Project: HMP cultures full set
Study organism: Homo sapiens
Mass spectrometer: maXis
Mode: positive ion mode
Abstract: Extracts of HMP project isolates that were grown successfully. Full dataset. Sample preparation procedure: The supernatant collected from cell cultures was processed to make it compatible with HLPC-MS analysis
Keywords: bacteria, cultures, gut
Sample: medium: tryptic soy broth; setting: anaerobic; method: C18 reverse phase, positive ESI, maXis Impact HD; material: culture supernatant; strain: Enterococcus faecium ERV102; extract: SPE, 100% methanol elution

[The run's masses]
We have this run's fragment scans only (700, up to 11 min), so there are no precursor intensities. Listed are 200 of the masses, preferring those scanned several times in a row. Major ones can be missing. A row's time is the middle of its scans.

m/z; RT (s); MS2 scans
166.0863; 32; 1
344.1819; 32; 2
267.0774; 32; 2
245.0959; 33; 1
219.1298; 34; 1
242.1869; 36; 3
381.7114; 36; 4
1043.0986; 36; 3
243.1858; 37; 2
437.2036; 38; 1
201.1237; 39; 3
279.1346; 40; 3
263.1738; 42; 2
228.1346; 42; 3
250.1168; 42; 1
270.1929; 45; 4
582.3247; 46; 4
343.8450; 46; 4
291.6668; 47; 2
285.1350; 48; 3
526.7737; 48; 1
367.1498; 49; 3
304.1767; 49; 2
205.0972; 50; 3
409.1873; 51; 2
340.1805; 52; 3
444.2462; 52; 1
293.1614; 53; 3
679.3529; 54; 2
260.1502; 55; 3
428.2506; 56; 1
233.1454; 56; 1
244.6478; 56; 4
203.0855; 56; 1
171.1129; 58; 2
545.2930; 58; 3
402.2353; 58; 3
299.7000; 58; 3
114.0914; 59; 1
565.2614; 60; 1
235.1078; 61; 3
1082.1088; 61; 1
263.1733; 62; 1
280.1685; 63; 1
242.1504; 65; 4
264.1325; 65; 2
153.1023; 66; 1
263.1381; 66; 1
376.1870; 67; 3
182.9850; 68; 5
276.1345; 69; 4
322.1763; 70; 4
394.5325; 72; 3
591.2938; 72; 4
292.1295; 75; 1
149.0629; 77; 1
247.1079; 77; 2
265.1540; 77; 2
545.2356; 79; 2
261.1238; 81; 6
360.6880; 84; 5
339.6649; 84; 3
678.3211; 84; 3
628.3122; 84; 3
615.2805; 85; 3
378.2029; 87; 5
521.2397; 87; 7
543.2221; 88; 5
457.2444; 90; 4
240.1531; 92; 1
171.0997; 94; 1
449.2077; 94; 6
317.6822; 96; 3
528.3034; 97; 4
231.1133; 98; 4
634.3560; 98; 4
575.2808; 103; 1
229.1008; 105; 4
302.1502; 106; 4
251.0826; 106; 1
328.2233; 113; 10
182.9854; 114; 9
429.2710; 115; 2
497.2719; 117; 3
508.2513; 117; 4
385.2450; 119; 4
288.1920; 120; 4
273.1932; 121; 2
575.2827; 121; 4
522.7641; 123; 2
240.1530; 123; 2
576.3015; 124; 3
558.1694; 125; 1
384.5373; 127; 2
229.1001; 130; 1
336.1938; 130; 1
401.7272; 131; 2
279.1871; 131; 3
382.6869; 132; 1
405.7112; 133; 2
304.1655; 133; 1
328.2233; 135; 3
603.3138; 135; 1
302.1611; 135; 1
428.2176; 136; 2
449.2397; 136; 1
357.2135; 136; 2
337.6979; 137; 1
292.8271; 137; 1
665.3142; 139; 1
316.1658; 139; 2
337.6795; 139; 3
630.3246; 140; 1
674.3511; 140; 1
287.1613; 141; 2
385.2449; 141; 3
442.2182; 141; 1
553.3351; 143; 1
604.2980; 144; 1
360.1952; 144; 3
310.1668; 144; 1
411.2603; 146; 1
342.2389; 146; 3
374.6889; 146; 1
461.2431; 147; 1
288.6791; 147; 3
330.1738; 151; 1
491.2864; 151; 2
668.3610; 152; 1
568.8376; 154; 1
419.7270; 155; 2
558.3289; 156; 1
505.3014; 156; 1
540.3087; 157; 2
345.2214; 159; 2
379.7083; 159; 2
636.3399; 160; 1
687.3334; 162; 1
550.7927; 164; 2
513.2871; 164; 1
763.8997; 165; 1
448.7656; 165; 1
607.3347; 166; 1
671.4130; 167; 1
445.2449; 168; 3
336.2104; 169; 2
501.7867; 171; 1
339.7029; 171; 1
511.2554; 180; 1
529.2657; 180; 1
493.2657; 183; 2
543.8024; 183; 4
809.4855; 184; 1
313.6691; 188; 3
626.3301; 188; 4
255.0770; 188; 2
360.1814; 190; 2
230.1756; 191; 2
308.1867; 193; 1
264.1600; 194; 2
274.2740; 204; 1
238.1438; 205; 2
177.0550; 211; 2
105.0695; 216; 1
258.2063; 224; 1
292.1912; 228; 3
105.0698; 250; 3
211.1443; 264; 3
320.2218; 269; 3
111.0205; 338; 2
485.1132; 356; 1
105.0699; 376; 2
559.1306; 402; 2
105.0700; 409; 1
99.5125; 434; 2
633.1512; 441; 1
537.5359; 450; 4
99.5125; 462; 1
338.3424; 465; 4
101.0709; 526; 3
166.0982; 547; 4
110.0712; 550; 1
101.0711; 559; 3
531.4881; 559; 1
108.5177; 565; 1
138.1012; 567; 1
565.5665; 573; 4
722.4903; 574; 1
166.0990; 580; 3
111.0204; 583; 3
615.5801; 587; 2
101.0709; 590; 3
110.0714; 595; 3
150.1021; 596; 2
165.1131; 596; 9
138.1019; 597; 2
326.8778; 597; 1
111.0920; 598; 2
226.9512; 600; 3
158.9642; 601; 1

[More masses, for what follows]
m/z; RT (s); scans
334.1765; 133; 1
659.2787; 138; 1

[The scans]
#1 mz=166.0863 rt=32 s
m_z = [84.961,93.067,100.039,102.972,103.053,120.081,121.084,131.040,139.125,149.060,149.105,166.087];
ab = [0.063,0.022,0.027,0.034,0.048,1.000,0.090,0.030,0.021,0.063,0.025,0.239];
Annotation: [M+H]+ of C9H11NO2, probably Phenylalanine, NC(Cc1ccccc1)C(=O)O. This scan alone may not settle the call.
Structure candidates for C9H11NO2 [M+H]+, most likely first:
  0.76 Phenylalanine, NC(Cc1ccccc1)C(=O)O
  0.24 not listed
Peak assignments:
  120.081 = C8H10N+ phenylalanine immonium
  149.060 = C9H9O2+
  166.087 = C9H12NO2+ (precursor)

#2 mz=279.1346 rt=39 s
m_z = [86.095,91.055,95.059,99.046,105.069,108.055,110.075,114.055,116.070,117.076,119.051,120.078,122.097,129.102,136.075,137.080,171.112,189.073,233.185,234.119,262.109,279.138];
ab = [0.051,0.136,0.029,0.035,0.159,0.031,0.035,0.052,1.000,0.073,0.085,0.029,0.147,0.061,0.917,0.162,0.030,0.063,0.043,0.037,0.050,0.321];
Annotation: Formula C14H18N2O4, ion [M+H]+. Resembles tyrosyl-proline (NC(Cc1ccc(O)cc1)C(=O)N1CCCC1C(=O)O) but not peak for peak; possibly an isomer.
Peak assignments:
  86.095 = C5H12N+
  114.055 = C5H8NO2+
  116.070 = C5H10NO2+
  136.075 = C8H10NO+

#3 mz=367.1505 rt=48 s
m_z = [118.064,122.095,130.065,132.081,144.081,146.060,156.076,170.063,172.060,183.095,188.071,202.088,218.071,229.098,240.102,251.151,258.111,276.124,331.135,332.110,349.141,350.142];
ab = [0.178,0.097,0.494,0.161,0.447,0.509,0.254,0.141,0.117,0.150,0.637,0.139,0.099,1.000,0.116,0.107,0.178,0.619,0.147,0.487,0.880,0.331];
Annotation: [M+H]+ of C17H22N2O7; probably 1-beta-D-Glucopyranosyl-L-tryptophan, NC(Cc1cn(C2OC(CO)C(O)C(O)C2O)c2ccccc12)C(=O)O or a near isomer.
Peak assignments:
  118.064 = C8H8N+
  130.065 = C9H8N+
  132.081 = C9H10N+
  144.081 = C10H10N+
  146.060 = C9H8NO+
  172.060 = C7H10NO4+
  188.071 = C11H10NO2+
  229.098 = C13H13N2O2+
  240.102 = C15H14NO2+
  251.151 = C14H21NO3+•
  258.111 = C15H16NO3+
  276.124 = C15H18NO4+
  332.110 = C17H18NO6+

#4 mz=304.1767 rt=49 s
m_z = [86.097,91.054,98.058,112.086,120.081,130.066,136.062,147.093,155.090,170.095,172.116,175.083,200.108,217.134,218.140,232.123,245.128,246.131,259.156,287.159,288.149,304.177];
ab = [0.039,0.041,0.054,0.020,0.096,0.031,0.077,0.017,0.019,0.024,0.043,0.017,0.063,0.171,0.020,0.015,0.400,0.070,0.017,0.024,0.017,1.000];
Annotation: [M+H]+ of C15H21N5O2; probably N=C(N)NCCCC1NC(=O)C(Cc2ccccc2)NC1=O or a near isomer. Likely class: Carboxylic acids and derivatives.
Peak assignments:
  86.097 = C5H12N+
  91.054 = C7H7+
  112.086 = C5H10N3+
  120.081 = C8H10N+
  130.066 = C9H8N+
  136.062 = C5H6N5+
  170.095 = C12H12N+
  200.108 = C13H14NO+
  217.134 = C13H17N2O+
  245.128 = C14H17N2O2+
  259.156 = C14H19N4O+
  304.177 = C15H22N5O2+ (precursor)

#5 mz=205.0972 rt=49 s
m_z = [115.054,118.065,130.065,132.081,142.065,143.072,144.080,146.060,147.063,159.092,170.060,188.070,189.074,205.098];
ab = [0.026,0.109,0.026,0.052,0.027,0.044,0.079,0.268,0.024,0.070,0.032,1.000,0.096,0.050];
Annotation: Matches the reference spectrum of Tryptophan. Formula C11H12N2O2, ion [M+H]+, structure NC(Cc1c[nH]c2ccccc12)C(=O)O. The isomer O=C(O)CNCc1c[nH]c2ccccc12 fits about as well.
Peak assignments:
  115.054 = C9H7+
  118.065 = C8H8N+
  130.065 = C9H8N+
  132.081 = C9H10N+
  142.065 = C10H8N+
  144.080 = C10H10N+
  146.060 = C9H8NO+
  159.092 = C10H11N2+
  170.060 = C11H8NO+
  188.070 = C11H10NO2+
  205.098 = C11H13N2O2+ (precursor)

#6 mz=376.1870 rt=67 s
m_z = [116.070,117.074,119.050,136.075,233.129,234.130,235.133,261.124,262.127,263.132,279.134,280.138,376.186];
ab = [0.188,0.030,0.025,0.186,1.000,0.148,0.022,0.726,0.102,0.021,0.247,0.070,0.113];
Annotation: [M+H]+ of C19H25N3O5; probably Pro-Tyr-Pro, O=C(NC(Cc1ccc(O)cc1)C(=O)N1CCCC1C(=O)O)C1CCCN1 or a near isomer.
Peak assignments:
  116.070 = C5H10NO2+
  136.075 = C8H10NO+
  233.129 = C13H17N2O2+
  261.124 = C14H17N2O3+
  279.134 = C14H19N2O4+
  376.186 = C19H26N3O5+ (precursor)

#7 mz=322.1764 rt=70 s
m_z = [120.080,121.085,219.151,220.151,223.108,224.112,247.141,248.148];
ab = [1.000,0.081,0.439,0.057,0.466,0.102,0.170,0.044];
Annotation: [M+H]+ of C16H23N3O4; probably Val-Phe-Gly, CC(C)C(N)C(=O)NC(Cc1ccccc1)C(=O)NCC(=O)O or a near isomer. Likely class: Polypeptides.
Peak assignments:
  120.080 = C8H10N+
  223.108 = C11H15N2O3+

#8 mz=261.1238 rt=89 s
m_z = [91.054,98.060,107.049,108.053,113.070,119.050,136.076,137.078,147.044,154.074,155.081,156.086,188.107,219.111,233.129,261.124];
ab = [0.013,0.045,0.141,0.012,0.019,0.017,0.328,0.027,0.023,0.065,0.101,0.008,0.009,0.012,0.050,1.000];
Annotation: Level 3: C14H16N2O3 | [M+H]+ | cyclo(tyrosyl-prolyl) or isomer | O=C1C(Cc2ccc(O)cc2)N=C(O)C2CCCN12.
Peak assignments:
  91.054 = C7H7+
  98.060 = C5H8NO+
  107.049 = C7H7O+
  113.070 = C5H9N2O+
  119.050 = C8H7O+
  136.076 = C8H10NO+
  147.044 = C9H7O2+
  154.074 = C7H10N2O2+•
  155.081 = C7H11N2O2+
  188.107 = C12H14NO+
  233.129 = C13H17N2O2+
  261.124 = C14H17N2O3+ (precursor)

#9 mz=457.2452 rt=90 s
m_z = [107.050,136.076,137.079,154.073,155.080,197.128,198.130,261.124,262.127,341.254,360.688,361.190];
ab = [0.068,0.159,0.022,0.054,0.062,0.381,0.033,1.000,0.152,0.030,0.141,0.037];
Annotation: Tentatively Mabetailiamide, CC(C)C1NC(=O)C2CCCN2C(=O)C(Cc2ccc(O)cc2)NC(=O)C2CCCN2C1=O or a related isomer (C24H32N4O5, [M+H]+). Likely class: Carboxylic acids and derivatives.
Peak assignments:
  107.050 = C7H7O+
  136.076 = C8H10NO+
  155.080 = C7H11N2O2+
  197.128 = C10H17N2O2+
  261.124 = C14H17N2O3+

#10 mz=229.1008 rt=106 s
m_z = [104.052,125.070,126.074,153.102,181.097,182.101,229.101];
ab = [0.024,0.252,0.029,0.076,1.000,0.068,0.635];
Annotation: Tentatively cyclo(methionylpropyl), CSCCC1NC(=O)C2CCCN2C1=O or a related isomer (C10H16N2O2S, [M+H]+).
Peak assignments:
  125.070 = C6H9N2O+
  153.102 = C8H13N2O+
  181.097 = C9H13N2O2+
  229.101 = C10H17N2O2S+ (precursor)

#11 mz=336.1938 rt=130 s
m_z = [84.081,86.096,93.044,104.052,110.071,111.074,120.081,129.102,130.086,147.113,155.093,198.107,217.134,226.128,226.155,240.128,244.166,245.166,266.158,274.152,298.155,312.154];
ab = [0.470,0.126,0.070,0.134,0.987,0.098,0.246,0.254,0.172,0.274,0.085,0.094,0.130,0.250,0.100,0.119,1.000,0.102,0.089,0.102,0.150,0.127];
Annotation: Tentatively Leu-Phe-Gly, CC(C)CC(N)C(=O)NC(Cc1ccccc1)C(=O)NCC(=O)O or a related isomer (C17H25N3O4, [M+H]+). This scan alone may not settle the call.
Structure candidates for C17H25N3O4 [M+H]+, most likely first:
  0.31 Leu-Phe-Gly, CC(C)CC(N)C(=O)NC(Cc1ccccc1)C(=O)NCC(=O)O
  0.05 Ile-Phe-Gly, CCC(C)C(N)C(=O)NC(Cc1ccccc1)C(=O)NCC(=O)O
  0.64 not listed
Peak assignments:
  84.081 = C5H10N+
  86.096 = C5H12N+
  93.044 = C5H5N2+
  110.071 = C5H8N3+
  120.081 = C8H10N+
  129.102 = C6H13N2O+
  130.086 = C6H12NO2+
  147.113 = C6H15N2O2+
  217.134 = C13H17N2O+
  226.155 = C11H20N3O2+
  244.166 = C11H22N3O3+
  274.152 = C15H20N3O2+

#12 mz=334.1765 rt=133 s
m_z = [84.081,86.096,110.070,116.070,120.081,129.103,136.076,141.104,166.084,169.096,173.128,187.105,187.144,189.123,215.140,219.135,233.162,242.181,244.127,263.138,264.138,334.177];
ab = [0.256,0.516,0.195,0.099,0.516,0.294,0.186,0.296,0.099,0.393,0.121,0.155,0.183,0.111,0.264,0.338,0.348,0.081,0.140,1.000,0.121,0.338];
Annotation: Tentatively Ala-Pro-Phe, CC(N)C(=O)N1CCCC1C(=O)NC(Cc1ccccc1)C(=O)O or a related isomer (C17H23N3O4, [M+H]+).
Peak assignments:
  84.081 = C5H10N+
  86.096 = C5H12N+
  110.070 = C5H8N3+
  116.070 = C5H10NO2+
  120.081 = C8H10N+
  136.076 = C8H10NO+
  169.096 = C8H13N2O2+
  173.128 = C8H17N2O2+
  187.144 = C9H19N2O2+
  189.123 = C8H17N2O3+
  215.140 = C13H17N3+•
  219.135 = C12H17N3O+•
  244.127 = C10H18N3O4+
  263.138 = C14H19N2O3+
  334.177 = C17H24N3O4+ (precursor)

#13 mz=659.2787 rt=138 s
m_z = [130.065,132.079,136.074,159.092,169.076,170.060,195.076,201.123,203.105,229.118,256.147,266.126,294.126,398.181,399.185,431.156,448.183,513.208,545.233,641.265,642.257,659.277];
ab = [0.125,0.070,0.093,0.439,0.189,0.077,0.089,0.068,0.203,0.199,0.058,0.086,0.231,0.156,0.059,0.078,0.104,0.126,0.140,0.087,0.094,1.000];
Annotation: [M+H]+ of C29H38N8O10; probably NC(=O)CCC(NC(=O)C(CC(=O)O)NC(=O)C(Cc1c[nH]c2ccccc12)NC(=O)C1CCCN1C(=O)C(N)CC(N)=O)C(=O)O or a near isomer. Likely class: Polypeptides.
Peak assignments:
  130.065 = C9H8N+
  132.079 = C9H10N+
  159.092 = C10H11N2+
  169.076 = C11H9N2+
  170.060 = C11H8NO+
  195.076 = C9H11N2O3+
  201.123 = C9H17N2O3+
  294.126 = C22H16N+
  641.265 = C29H37N8O9+
  659.277 = C29H39N8O10+ (precursor)

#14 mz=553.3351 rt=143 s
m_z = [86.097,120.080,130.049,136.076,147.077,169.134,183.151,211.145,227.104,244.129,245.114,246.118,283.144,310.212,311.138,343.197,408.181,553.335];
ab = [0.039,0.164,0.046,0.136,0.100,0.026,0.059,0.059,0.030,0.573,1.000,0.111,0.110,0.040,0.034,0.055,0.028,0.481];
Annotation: Tentatively CC(C)CC(N)C(=O)N1CCCC1C(=O)NC(C(=O)N1CCCC1C(=O)NC(CCC(N)=O)C(=O)O)C(C)C or a related isomer (C26H44N6O7, [M+H]+).
Peak assignments:
  120.080 = C8H10N+
  130.049 = C5H8NO3+
  136.076 = C8H10NO+
  211.145 = C11H19N2O2+
  244.129 = C10H18N3O4+
  283.144 = C17H19N2O2+
  343.197 = C15H27N4O5+
  553.335 = C26H45N6O7+ (precursor)

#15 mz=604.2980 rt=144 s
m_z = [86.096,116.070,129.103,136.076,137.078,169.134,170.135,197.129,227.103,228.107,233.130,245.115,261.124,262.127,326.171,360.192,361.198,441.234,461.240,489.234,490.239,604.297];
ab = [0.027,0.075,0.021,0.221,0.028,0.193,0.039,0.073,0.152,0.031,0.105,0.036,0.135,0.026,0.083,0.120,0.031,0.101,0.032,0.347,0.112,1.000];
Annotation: [M+H]+ of C29H41N5O9; probably beta-casochemotide-1, CC(C)C(NC(=O)C1CCCN1C(=O)C(N)Cc1ccc(O)cc1)C(=O)NC(CCC(=O)O)C(=O)N1CCCC1C(=O)O or a near isomer.
Peak assignments:
  86.096 = C5H12N+
  116.070 = C5H10NO2+
  129.103 = C6H13N2O+
  136.076 = C8H10NO+
  169.134 = C9H17N2O+
  197.129 = C10H17N2O2+
  227.103 = C10H15N2O4+
  233.130 = C13H17N2O2+
  261.124 = C14H17N2O3+
  326.171 = C15H24N3O5+
  360.192 = C19H26N3O4+
  489.234 = C24H33N4O7+
  604.297 = C29H42N5O9+ (precursor)

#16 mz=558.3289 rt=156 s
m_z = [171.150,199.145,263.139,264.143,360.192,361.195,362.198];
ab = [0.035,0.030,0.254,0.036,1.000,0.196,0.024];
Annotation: [M+H]+ of C29H43N5O6; probably CC(C)C(N)C(=O)NC(C(=O)N1CCCC1C(=O)N1CCCC1C(=O)NC(Cc1ccccc1)C(=O)O)C(C)C or a near isomer. Likely class: Polypeptides.
Peak assignments:
  263.139 = C14H19N2O3+
  360.192 = C19H26N3O4+

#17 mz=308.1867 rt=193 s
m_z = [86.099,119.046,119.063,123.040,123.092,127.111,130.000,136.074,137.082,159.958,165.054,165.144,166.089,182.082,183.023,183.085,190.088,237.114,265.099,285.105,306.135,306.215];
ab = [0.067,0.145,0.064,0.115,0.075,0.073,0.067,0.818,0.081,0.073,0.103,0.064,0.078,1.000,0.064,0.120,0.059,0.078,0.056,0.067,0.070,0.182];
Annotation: Tentatively Tyr-C8:0, CCCCCCCC(=O)NC(Cc1ccc(O)cc1)C(=O)O or a related isomer (C17H25NO4, [M+H]+).
Structure candidates for C17H25NO4 [M+H]+, most likely first:
  0.32 Tyr-C8:0, CCCCCCCC(=O)NC(Cc1ccc(O)cc1)C(=O)O
  0.68 not listed
Peak assignments:
  127.111 = C8H15O+
  136.074 = C8H10NO+
  165.054 = C9H9O3+
  182.082 = C9H12NO3+

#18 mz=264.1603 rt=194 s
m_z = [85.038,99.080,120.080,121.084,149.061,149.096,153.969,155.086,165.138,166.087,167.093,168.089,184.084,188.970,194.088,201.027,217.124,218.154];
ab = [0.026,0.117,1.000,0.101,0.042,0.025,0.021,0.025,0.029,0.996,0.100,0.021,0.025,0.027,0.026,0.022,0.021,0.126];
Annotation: Phe-C6:0, C15H21NO3, [M+H]+, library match (level 2). SMILES CCCCCC(=O)NC(Cc1ccccc1)C(=O)O.
Peak assignments:
  99.080 = C6H11O+
  120.080 = C8H10N+ phenylalanine immonium
  166.087 = C9H12NO2+
  218.154 = C14H20NO+

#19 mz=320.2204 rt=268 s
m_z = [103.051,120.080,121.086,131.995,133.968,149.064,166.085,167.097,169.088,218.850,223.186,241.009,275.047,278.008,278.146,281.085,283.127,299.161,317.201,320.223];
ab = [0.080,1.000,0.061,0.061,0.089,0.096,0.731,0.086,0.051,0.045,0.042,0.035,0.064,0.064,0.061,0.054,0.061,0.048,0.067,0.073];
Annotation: [M+H]+ of C19H29NO3; probably Phe-C10:0, CCCCCCCCCC(=O)NC(Cc1ccccc1)C(=O)O or a near isomer. This scan alone may not settle the call.
Structure candidates for C19H29NO3 [M+H]+, most likely first:
  0.35 Phe-C10:0, CCCCCCCCCC(=O)NC(Cc1ccccc1)C(=O)O
  0.03 2-(3,7-dimethyloctanoylamino)-3-phenylpropanoic acid, CC(C)CCCC(C)CC(=O)NC(Cc1ccccc1)C(=O)O
  0.62 not listed
Peak assignments:
  120.080 = C8H10N+
  121.086 = C5H13O3+
  166.085 = C9H12NO2+
  320.223 = C19H30NO3+ (precursor)

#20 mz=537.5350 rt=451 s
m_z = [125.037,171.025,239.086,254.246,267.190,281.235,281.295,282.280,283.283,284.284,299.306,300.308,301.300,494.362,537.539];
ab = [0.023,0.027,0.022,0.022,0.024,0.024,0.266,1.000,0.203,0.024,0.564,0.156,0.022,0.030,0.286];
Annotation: Tentatively N-[2-(hexadecanoylamino)ethyl]hexadecanamide, CCCCCCCCCCCCCCCC(=O)NCCNC(=O)CCCCCCCCCCCCCCC or a related isomer (C34H68N2O2, [M+H]+).
Peak assignments:
  281.295 = C18H37N2+
  282.280 = C18H36NO+
  299.306 = C18H39N2O+
  537.539 = C34H69N2O2+ (precursor)

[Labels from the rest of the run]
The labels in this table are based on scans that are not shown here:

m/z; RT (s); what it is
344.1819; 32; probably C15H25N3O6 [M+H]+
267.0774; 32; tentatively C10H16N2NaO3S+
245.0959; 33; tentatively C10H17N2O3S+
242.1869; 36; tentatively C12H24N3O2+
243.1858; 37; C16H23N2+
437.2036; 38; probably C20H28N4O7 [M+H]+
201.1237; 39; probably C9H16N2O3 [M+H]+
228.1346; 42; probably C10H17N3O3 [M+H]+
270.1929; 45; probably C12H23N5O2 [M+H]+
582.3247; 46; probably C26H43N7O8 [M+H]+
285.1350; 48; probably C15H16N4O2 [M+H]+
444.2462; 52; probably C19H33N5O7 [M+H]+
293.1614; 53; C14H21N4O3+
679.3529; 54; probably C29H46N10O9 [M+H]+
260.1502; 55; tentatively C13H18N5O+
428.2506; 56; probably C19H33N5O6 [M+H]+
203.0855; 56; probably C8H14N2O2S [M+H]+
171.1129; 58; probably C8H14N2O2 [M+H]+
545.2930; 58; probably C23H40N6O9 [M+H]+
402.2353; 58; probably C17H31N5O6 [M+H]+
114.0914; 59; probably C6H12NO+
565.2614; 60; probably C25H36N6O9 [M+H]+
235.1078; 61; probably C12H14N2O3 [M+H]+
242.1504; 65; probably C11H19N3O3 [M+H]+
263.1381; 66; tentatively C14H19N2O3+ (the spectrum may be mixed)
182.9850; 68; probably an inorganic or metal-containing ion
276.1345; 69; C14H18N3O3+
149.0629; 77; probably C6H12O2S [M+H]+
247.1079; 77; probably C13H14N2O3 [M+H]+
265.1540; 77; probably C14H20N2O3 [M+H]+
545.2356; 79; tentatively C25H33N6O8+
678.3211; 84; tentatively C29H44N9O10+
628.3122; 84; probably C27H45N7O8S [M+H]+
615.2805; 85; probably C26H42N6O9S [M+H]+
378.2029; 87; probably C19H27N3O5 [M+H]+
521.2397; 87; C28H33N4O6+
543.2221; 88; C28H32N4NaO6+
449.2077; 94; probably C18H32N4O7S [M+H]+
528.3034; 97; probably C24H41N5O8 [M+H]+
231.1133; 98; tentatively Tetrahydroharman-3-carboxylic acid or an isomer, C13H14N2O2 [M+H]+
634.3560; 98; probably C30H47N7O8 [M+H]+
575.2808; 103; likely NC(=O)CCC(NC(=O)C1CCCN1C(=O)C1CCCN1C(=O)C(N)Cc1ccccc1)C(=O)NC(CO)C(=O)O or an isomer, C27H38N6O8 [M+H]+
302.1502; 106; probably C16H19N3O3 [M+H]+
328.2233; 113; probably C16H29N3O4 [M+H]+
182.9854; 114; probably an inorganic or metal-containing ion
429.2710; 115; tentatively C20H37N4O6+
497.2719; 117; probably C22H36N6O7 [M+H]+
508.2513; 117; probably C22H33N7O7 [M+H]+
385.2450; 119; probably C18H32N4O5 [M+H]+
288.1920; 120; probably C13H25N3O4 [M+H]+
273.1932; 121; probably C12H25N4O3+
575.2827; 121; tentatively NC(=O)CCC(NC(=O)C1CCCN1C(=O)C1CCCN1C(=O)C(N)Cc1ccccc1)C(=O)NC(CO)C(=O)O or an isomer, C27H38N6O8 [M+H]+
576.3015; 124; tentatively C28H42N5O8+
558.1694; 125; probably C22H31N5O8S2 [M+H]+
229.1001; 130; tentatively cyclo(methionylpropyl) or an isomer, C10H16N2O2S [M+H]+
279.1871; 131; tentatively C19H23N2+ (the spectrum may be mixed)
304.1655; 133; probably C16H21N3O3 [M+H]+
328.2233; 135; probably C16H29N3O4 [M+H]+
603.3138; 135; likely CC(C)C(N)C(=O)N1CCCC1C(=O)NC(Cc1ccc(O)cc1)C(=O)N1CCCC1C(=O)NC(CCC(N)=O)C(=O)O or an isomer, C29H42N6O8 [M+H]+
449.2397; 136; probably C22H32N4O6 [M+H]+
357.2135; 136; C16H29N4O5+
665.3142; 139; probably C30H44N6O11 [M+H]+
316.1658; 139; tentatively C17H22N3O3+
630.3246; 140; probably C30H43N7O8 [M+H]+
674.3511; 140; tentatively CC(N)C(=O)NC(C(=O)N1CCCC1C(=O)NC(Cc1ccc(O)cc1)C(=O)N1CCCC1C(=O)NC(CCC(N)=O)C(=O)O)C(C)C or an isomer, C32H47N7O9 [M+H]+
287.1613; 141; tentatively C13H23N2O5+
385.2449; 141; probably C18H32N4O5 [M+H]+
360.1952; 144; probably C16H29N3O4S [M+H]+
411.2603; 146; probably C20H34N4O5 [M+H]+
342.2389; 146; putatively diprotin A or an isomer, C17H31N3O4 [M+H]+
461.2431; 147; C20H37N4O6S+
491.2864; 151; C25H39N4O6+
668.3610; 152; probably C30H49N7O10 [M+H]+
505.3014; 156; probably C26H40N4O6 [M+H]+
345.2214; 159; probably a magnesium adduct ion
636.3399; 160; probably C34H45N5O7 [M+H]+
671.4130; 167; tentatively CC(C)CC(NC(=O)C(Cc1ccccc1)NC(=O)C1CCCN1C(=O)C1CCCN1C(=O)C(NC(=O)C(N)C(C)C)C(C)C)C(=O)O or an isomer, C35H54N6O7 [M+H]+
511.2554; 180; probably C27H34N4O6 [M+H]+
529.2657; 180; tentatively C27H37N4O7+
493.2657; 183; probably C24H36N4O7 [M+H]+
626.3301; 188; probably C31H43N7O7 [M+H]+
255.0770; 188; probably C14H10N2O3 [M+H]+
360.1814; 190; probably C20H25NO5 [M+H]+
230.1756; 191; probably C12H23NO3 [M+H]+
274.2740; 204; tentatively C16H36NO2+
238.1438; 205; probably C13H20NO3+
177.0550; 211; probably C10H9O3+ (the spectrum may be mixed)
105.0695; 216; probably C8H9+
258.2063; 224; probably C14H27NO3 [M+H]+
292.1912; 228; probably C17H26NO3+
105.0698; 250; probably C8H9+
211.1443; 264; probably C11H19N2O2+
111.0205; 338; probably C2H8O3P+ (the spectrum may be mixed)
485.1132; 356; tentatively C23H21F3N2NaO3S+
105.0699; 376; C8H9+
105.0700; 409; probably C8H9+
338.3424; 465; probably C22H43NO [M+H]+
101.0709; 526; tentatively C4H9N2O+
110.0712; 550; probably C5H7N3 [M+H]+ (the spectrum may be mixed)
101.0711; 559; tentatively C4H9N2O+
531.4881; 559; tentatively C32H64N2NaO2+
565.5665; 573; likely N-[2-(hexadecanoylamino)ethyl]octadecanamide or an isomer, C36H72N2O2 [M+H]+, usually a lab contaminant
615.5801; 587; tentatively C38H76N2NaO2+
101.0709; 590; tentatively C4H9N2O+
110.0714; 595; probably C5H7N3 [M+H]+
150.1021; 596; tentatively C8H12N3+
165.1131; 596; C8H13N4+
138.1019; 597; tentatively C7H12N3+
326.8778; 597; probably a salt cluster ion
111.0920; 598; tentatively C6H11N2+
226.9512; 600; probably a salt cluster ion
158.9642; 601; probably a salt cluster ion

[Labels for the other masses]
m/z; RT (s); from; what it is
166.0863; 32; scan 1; likely Phenylalanine, C9H11NO2 [M+H]+
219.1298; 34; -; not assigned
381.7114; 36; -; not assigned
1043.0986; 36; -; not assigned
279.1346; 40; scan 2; tentatively tyrosyl-proline or an isomer, C14H18N2O4 [M+H]+
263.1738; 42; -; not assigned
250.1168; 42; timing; probably [M+Na]+ of the molecule that gives 228.1346 (C10H17N3O3)
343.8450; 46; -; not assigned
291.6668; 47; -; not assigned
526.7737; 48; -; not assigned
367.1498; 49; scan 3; likely 1-beta-D-Glucopyranosyl-L-tryptophan or an isomer, C17H22N2O7 [M+H]+
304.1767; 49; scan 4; likely N=C(N)NCCCC1NC(=O)C(Cc2ccccc2)NC1=O or an isomer, C15H21N5O2 [M+H]+
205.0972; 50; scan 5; putatively Tryptophan or an isomer, C11H12N2O2 [M+H]+
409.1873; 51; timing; probably [2M+H]+ of the molecule that gives 205.0972 (putatively Tryptophan or an isomer)
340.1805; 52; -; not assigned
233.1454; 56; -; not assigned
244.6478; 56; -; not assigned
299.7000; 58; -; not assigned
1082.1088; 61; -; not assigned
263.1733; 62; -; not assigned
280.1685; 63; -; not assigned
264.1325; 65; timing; probably [M+Na]+ of the molecule that gives 242.1504 (C11H19N3O3)
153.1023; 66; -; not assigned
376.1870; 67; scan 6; likely Pro-Tyr-Pro or an isomer, C19H25N3O5 [M+H]+
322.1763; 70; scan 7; likely Val-Phe-Gly or an isomer, C16H23N3O4 [M+H]+
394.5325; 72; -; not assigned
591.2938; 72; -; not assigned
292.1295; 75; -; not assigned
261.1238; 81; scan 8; tentatively cyclo(tyrosyl-prolyl) or an isomer, C14H16N2O3 [M+H]+
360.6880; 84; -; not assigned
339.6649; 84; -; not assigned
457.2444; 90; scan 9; tentatively Mabetailiamide or an isomer, C24H32N4O5 [M+H]+
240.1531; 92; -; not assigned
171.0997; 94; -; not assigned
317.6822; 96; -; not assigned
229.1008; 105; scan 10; tentatively cyclo(methionylpropyl) or an isomer, C10H16N2O2S [M+H]+
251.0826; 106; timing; probably [M+Na]+ of the molecule that gives 229.1008 (tentatively cyclo(methionylpropyl) or an isomer)
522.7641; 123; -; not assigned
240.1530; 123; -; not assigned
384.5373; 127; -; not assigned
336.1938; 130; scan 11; tentatively Leu-Phe-Gly or an isomer, C17H25N3O4 [M+H]+
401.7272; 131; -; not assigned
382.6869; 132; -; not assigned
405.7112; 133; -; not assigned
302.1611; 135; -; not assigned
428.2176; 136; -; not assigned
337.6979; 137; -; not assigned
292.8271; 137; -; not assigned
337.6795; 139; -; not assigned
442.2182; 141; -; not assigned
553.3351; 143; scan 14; tentatively CC(C)CC(N)C(=O)N1CCCC1C(=O)NC(C(=O)N1CCCC1C(=O)NC(CCC(N)=O)C(=O)O)C(C)C or an isomer, C26H44N6O7 [M+H]+
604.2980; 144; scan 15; likely beta-casochemotide-1 or an isomer, C29H41N5O9 [M+H]+
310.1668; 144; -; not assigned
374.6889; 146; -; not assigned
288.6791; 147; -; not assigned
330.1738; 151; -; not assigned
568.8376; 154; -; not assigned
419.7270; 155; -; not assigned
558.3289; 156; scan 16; likely CC(C)C(N)C(=O)NC(C(=O)N1CCCC1C(=O)N1CCCC1C(=O)NC(Cc1ccccc1)C(=O)O)C(C)C or an isomer, C29H43N5O6 [M+H]+
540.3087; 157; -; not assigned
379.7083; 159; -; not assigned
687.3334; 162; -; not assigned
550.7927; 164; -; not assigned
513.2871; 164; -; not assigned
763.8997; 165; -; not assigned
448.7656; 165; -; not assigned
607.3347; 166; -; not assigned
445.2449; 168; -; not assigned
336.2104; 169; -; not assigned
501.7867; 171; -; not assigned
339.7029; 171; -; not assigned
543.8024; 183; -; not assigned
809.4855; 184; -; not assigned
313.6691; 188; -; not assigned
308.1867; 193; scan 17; tentatively Tyr-C8:0 or an isomer, C17H25NO4 [M+H]+
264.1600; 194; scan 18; putatively Phe-C6:0, C15H21NO3 [M+H]+
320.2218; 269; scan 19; likely Phe-C10:0 or an isomer, C19H29NO3 [M+H]+
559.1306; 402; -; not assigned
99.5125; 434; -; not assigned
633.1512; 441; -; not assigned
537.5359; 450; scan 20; tentatively N-[2-(hexadecanoylamino)ethyl]hexadecanamide or an isomer, C34H68N2O2 [M+H]+, usually a lab contaminant
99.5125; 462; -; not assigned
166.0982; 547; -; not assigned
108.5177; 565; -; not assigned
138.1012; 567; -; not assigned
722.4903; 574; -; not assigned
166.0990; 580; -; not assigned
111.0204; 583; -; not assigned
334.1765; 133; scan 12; tentatively Ala-Pro-Phe or an isomer, C17H23N3O4 [M+H]+
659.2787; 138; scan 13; likely NC(=O)CCC(NC(=O)C(CC(=O)O)NC(=O)C(Cc1c[nH]c2ccccc12)NC(=O)C1CCCN1C(=O)C(N)CC(N)=O)C(=O)O or an isomer, C29H38N8O10 [M+H]+

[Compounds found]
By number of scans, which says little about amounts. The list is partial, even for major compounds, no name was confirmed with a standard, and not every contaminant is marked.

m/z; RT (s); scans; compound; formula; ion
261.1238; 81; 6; tentatively cyclo(tyrosyl-prolyl) or an isomer; C14H16N2O3; [M+H]+
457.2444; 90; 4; tentatively Mabetailiamide or an isomer; C24H32N4O5; [M+H]+
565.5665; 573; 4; likely N-[2-(hexadecanoylamino)ethyl]octadecanamide or an isomer, usually a lab contaminant; C36H72N2O2; [M+H]+
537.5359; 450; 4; tentatively N-[2-(hexadecanoylamino)ethyl]hexadecanamide or an isomer, usually a lab contaminant; C34H68N2O2; [M+H]+
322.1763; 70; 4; likely Val-Phe-Gly or an isomer; C16H23N3O4; [M+H]+
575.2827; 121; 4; tentatively NC(=O)CCC(NC(=O)C1CCCN1C(=O)C1CCCN1C(=O)C(N)Cc1ccccc1)C(=O)NC(CO)C(=O)O or an isomer; C27H38N6O8; [M+H]+
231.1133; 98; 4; tentatively Tetrahydroharman-3-carboxylic acid or an isomer; C13H14N2O2; [M+H]+
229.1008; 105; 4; tentatively cyclo(methionylpropyl) or an isomer; C10H16N2O2S; [M+H]+
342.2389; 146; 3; putatively diprotin A or an isomer; C17H31N3O4; [M+H]+
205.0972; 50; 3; putatively Tryptophan or an isomer; C11H12N2O2; [M+H]+
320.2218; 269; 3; likely Phe-C10:0 or an isomer; C19H29NO3; [M+H]+
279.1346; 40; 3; tentatively tyrosyl-proline or an isomer; C14H18N2O4; [M+H]+
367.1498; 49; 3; likely 1-beta-D-Glucopyranosyl-L-tryptophan or an isomer; C17H22N2O7; [M+H]+
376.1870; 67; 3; likely Pro-Tyr-Pro or an isomer; C19H25N3O5; [M+H]+
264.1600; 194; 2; putatively Phe-C6:0; C15H21NO3; [M+H]+
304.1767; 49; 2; likely N=C(N)NCCCC1NC(=O)C(Cc2ccccc2)NC1=O or an isomer; C15H21N5O2; [M+H]+
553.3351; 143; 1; tentatively CC(C)CC(N)C(=O)N1CCCC1C(=O)NC(C(=O)N1CCCC1C(=O)NC(CCC(N)=O)C(=O)O)C(C)C or an isomer; C26H44N6O7; [M+H]+
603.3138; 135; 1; likely CC(C)C(N)C(=O)N1CCCC1C(=O)NC(Cc1ccc(O)cc1)C(=O)N1CCCC1C(=O)NC(CCC(N)=O)C(=O)O or an isomer; C29H42N6O8; [M+H]+
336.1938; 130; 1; tentatively Leu-Phe-Gly or an isomer; C17H25N3O4; [M+H]+
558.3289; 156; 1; likely CC(C)C(N)C(=O)NC(C(=O)N1CCCC1C(=O)N1CCCC1C(=O)NC(Cc1ccccc1)C(=O)O)C(C)C or an isomer; C29H43N5O6; [M+H]+
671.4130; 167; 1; tentatively CC(C)CC(NC(=O)C(Cc1ccccc1)NC(=O)C1CCCN1C(=O)C1CCCN1C(=O)C(NC(=O)C(N)C(C)C)C(C)C)C(=O)O or an isomer; C35H54N6O7; [M+H]+
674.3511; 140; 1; tentatively CC(N)C(=O)NC(C(=O)N1CCCC1C(=O)NC(Cc1ccc(O)cc1)C(=O)N1CCCC1C(=O)NC(CCC(N)=O)C(=O)O)C(C)C or an isomer; C32H47N7O9; [M+H]+
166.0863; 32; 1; likely Phenylalanine; C9H11NO2; [M+H]+
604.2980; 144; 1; likely beta-casochemotide-1 or an isomer; C29H41N5O9; [M+H]+
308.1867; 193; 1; tentatively Tyr-C8:0 or an isomer; C17H25NO4; [M+H]+
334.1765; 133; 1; tentatively Ala-Pro-Phe or an isomer; C17H23N3O4; [M+H]+
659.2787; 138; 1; likely NC(=O)CCC(NC(=O)C(CC(=O)O)NC(=O)C(Cc1c[nH]c2ccccc12)NC(=O)C1CCCN1C(=O)C(N)CC(N)=O)C(=O)O or an isomer; C29H38N8O10; [M+H]+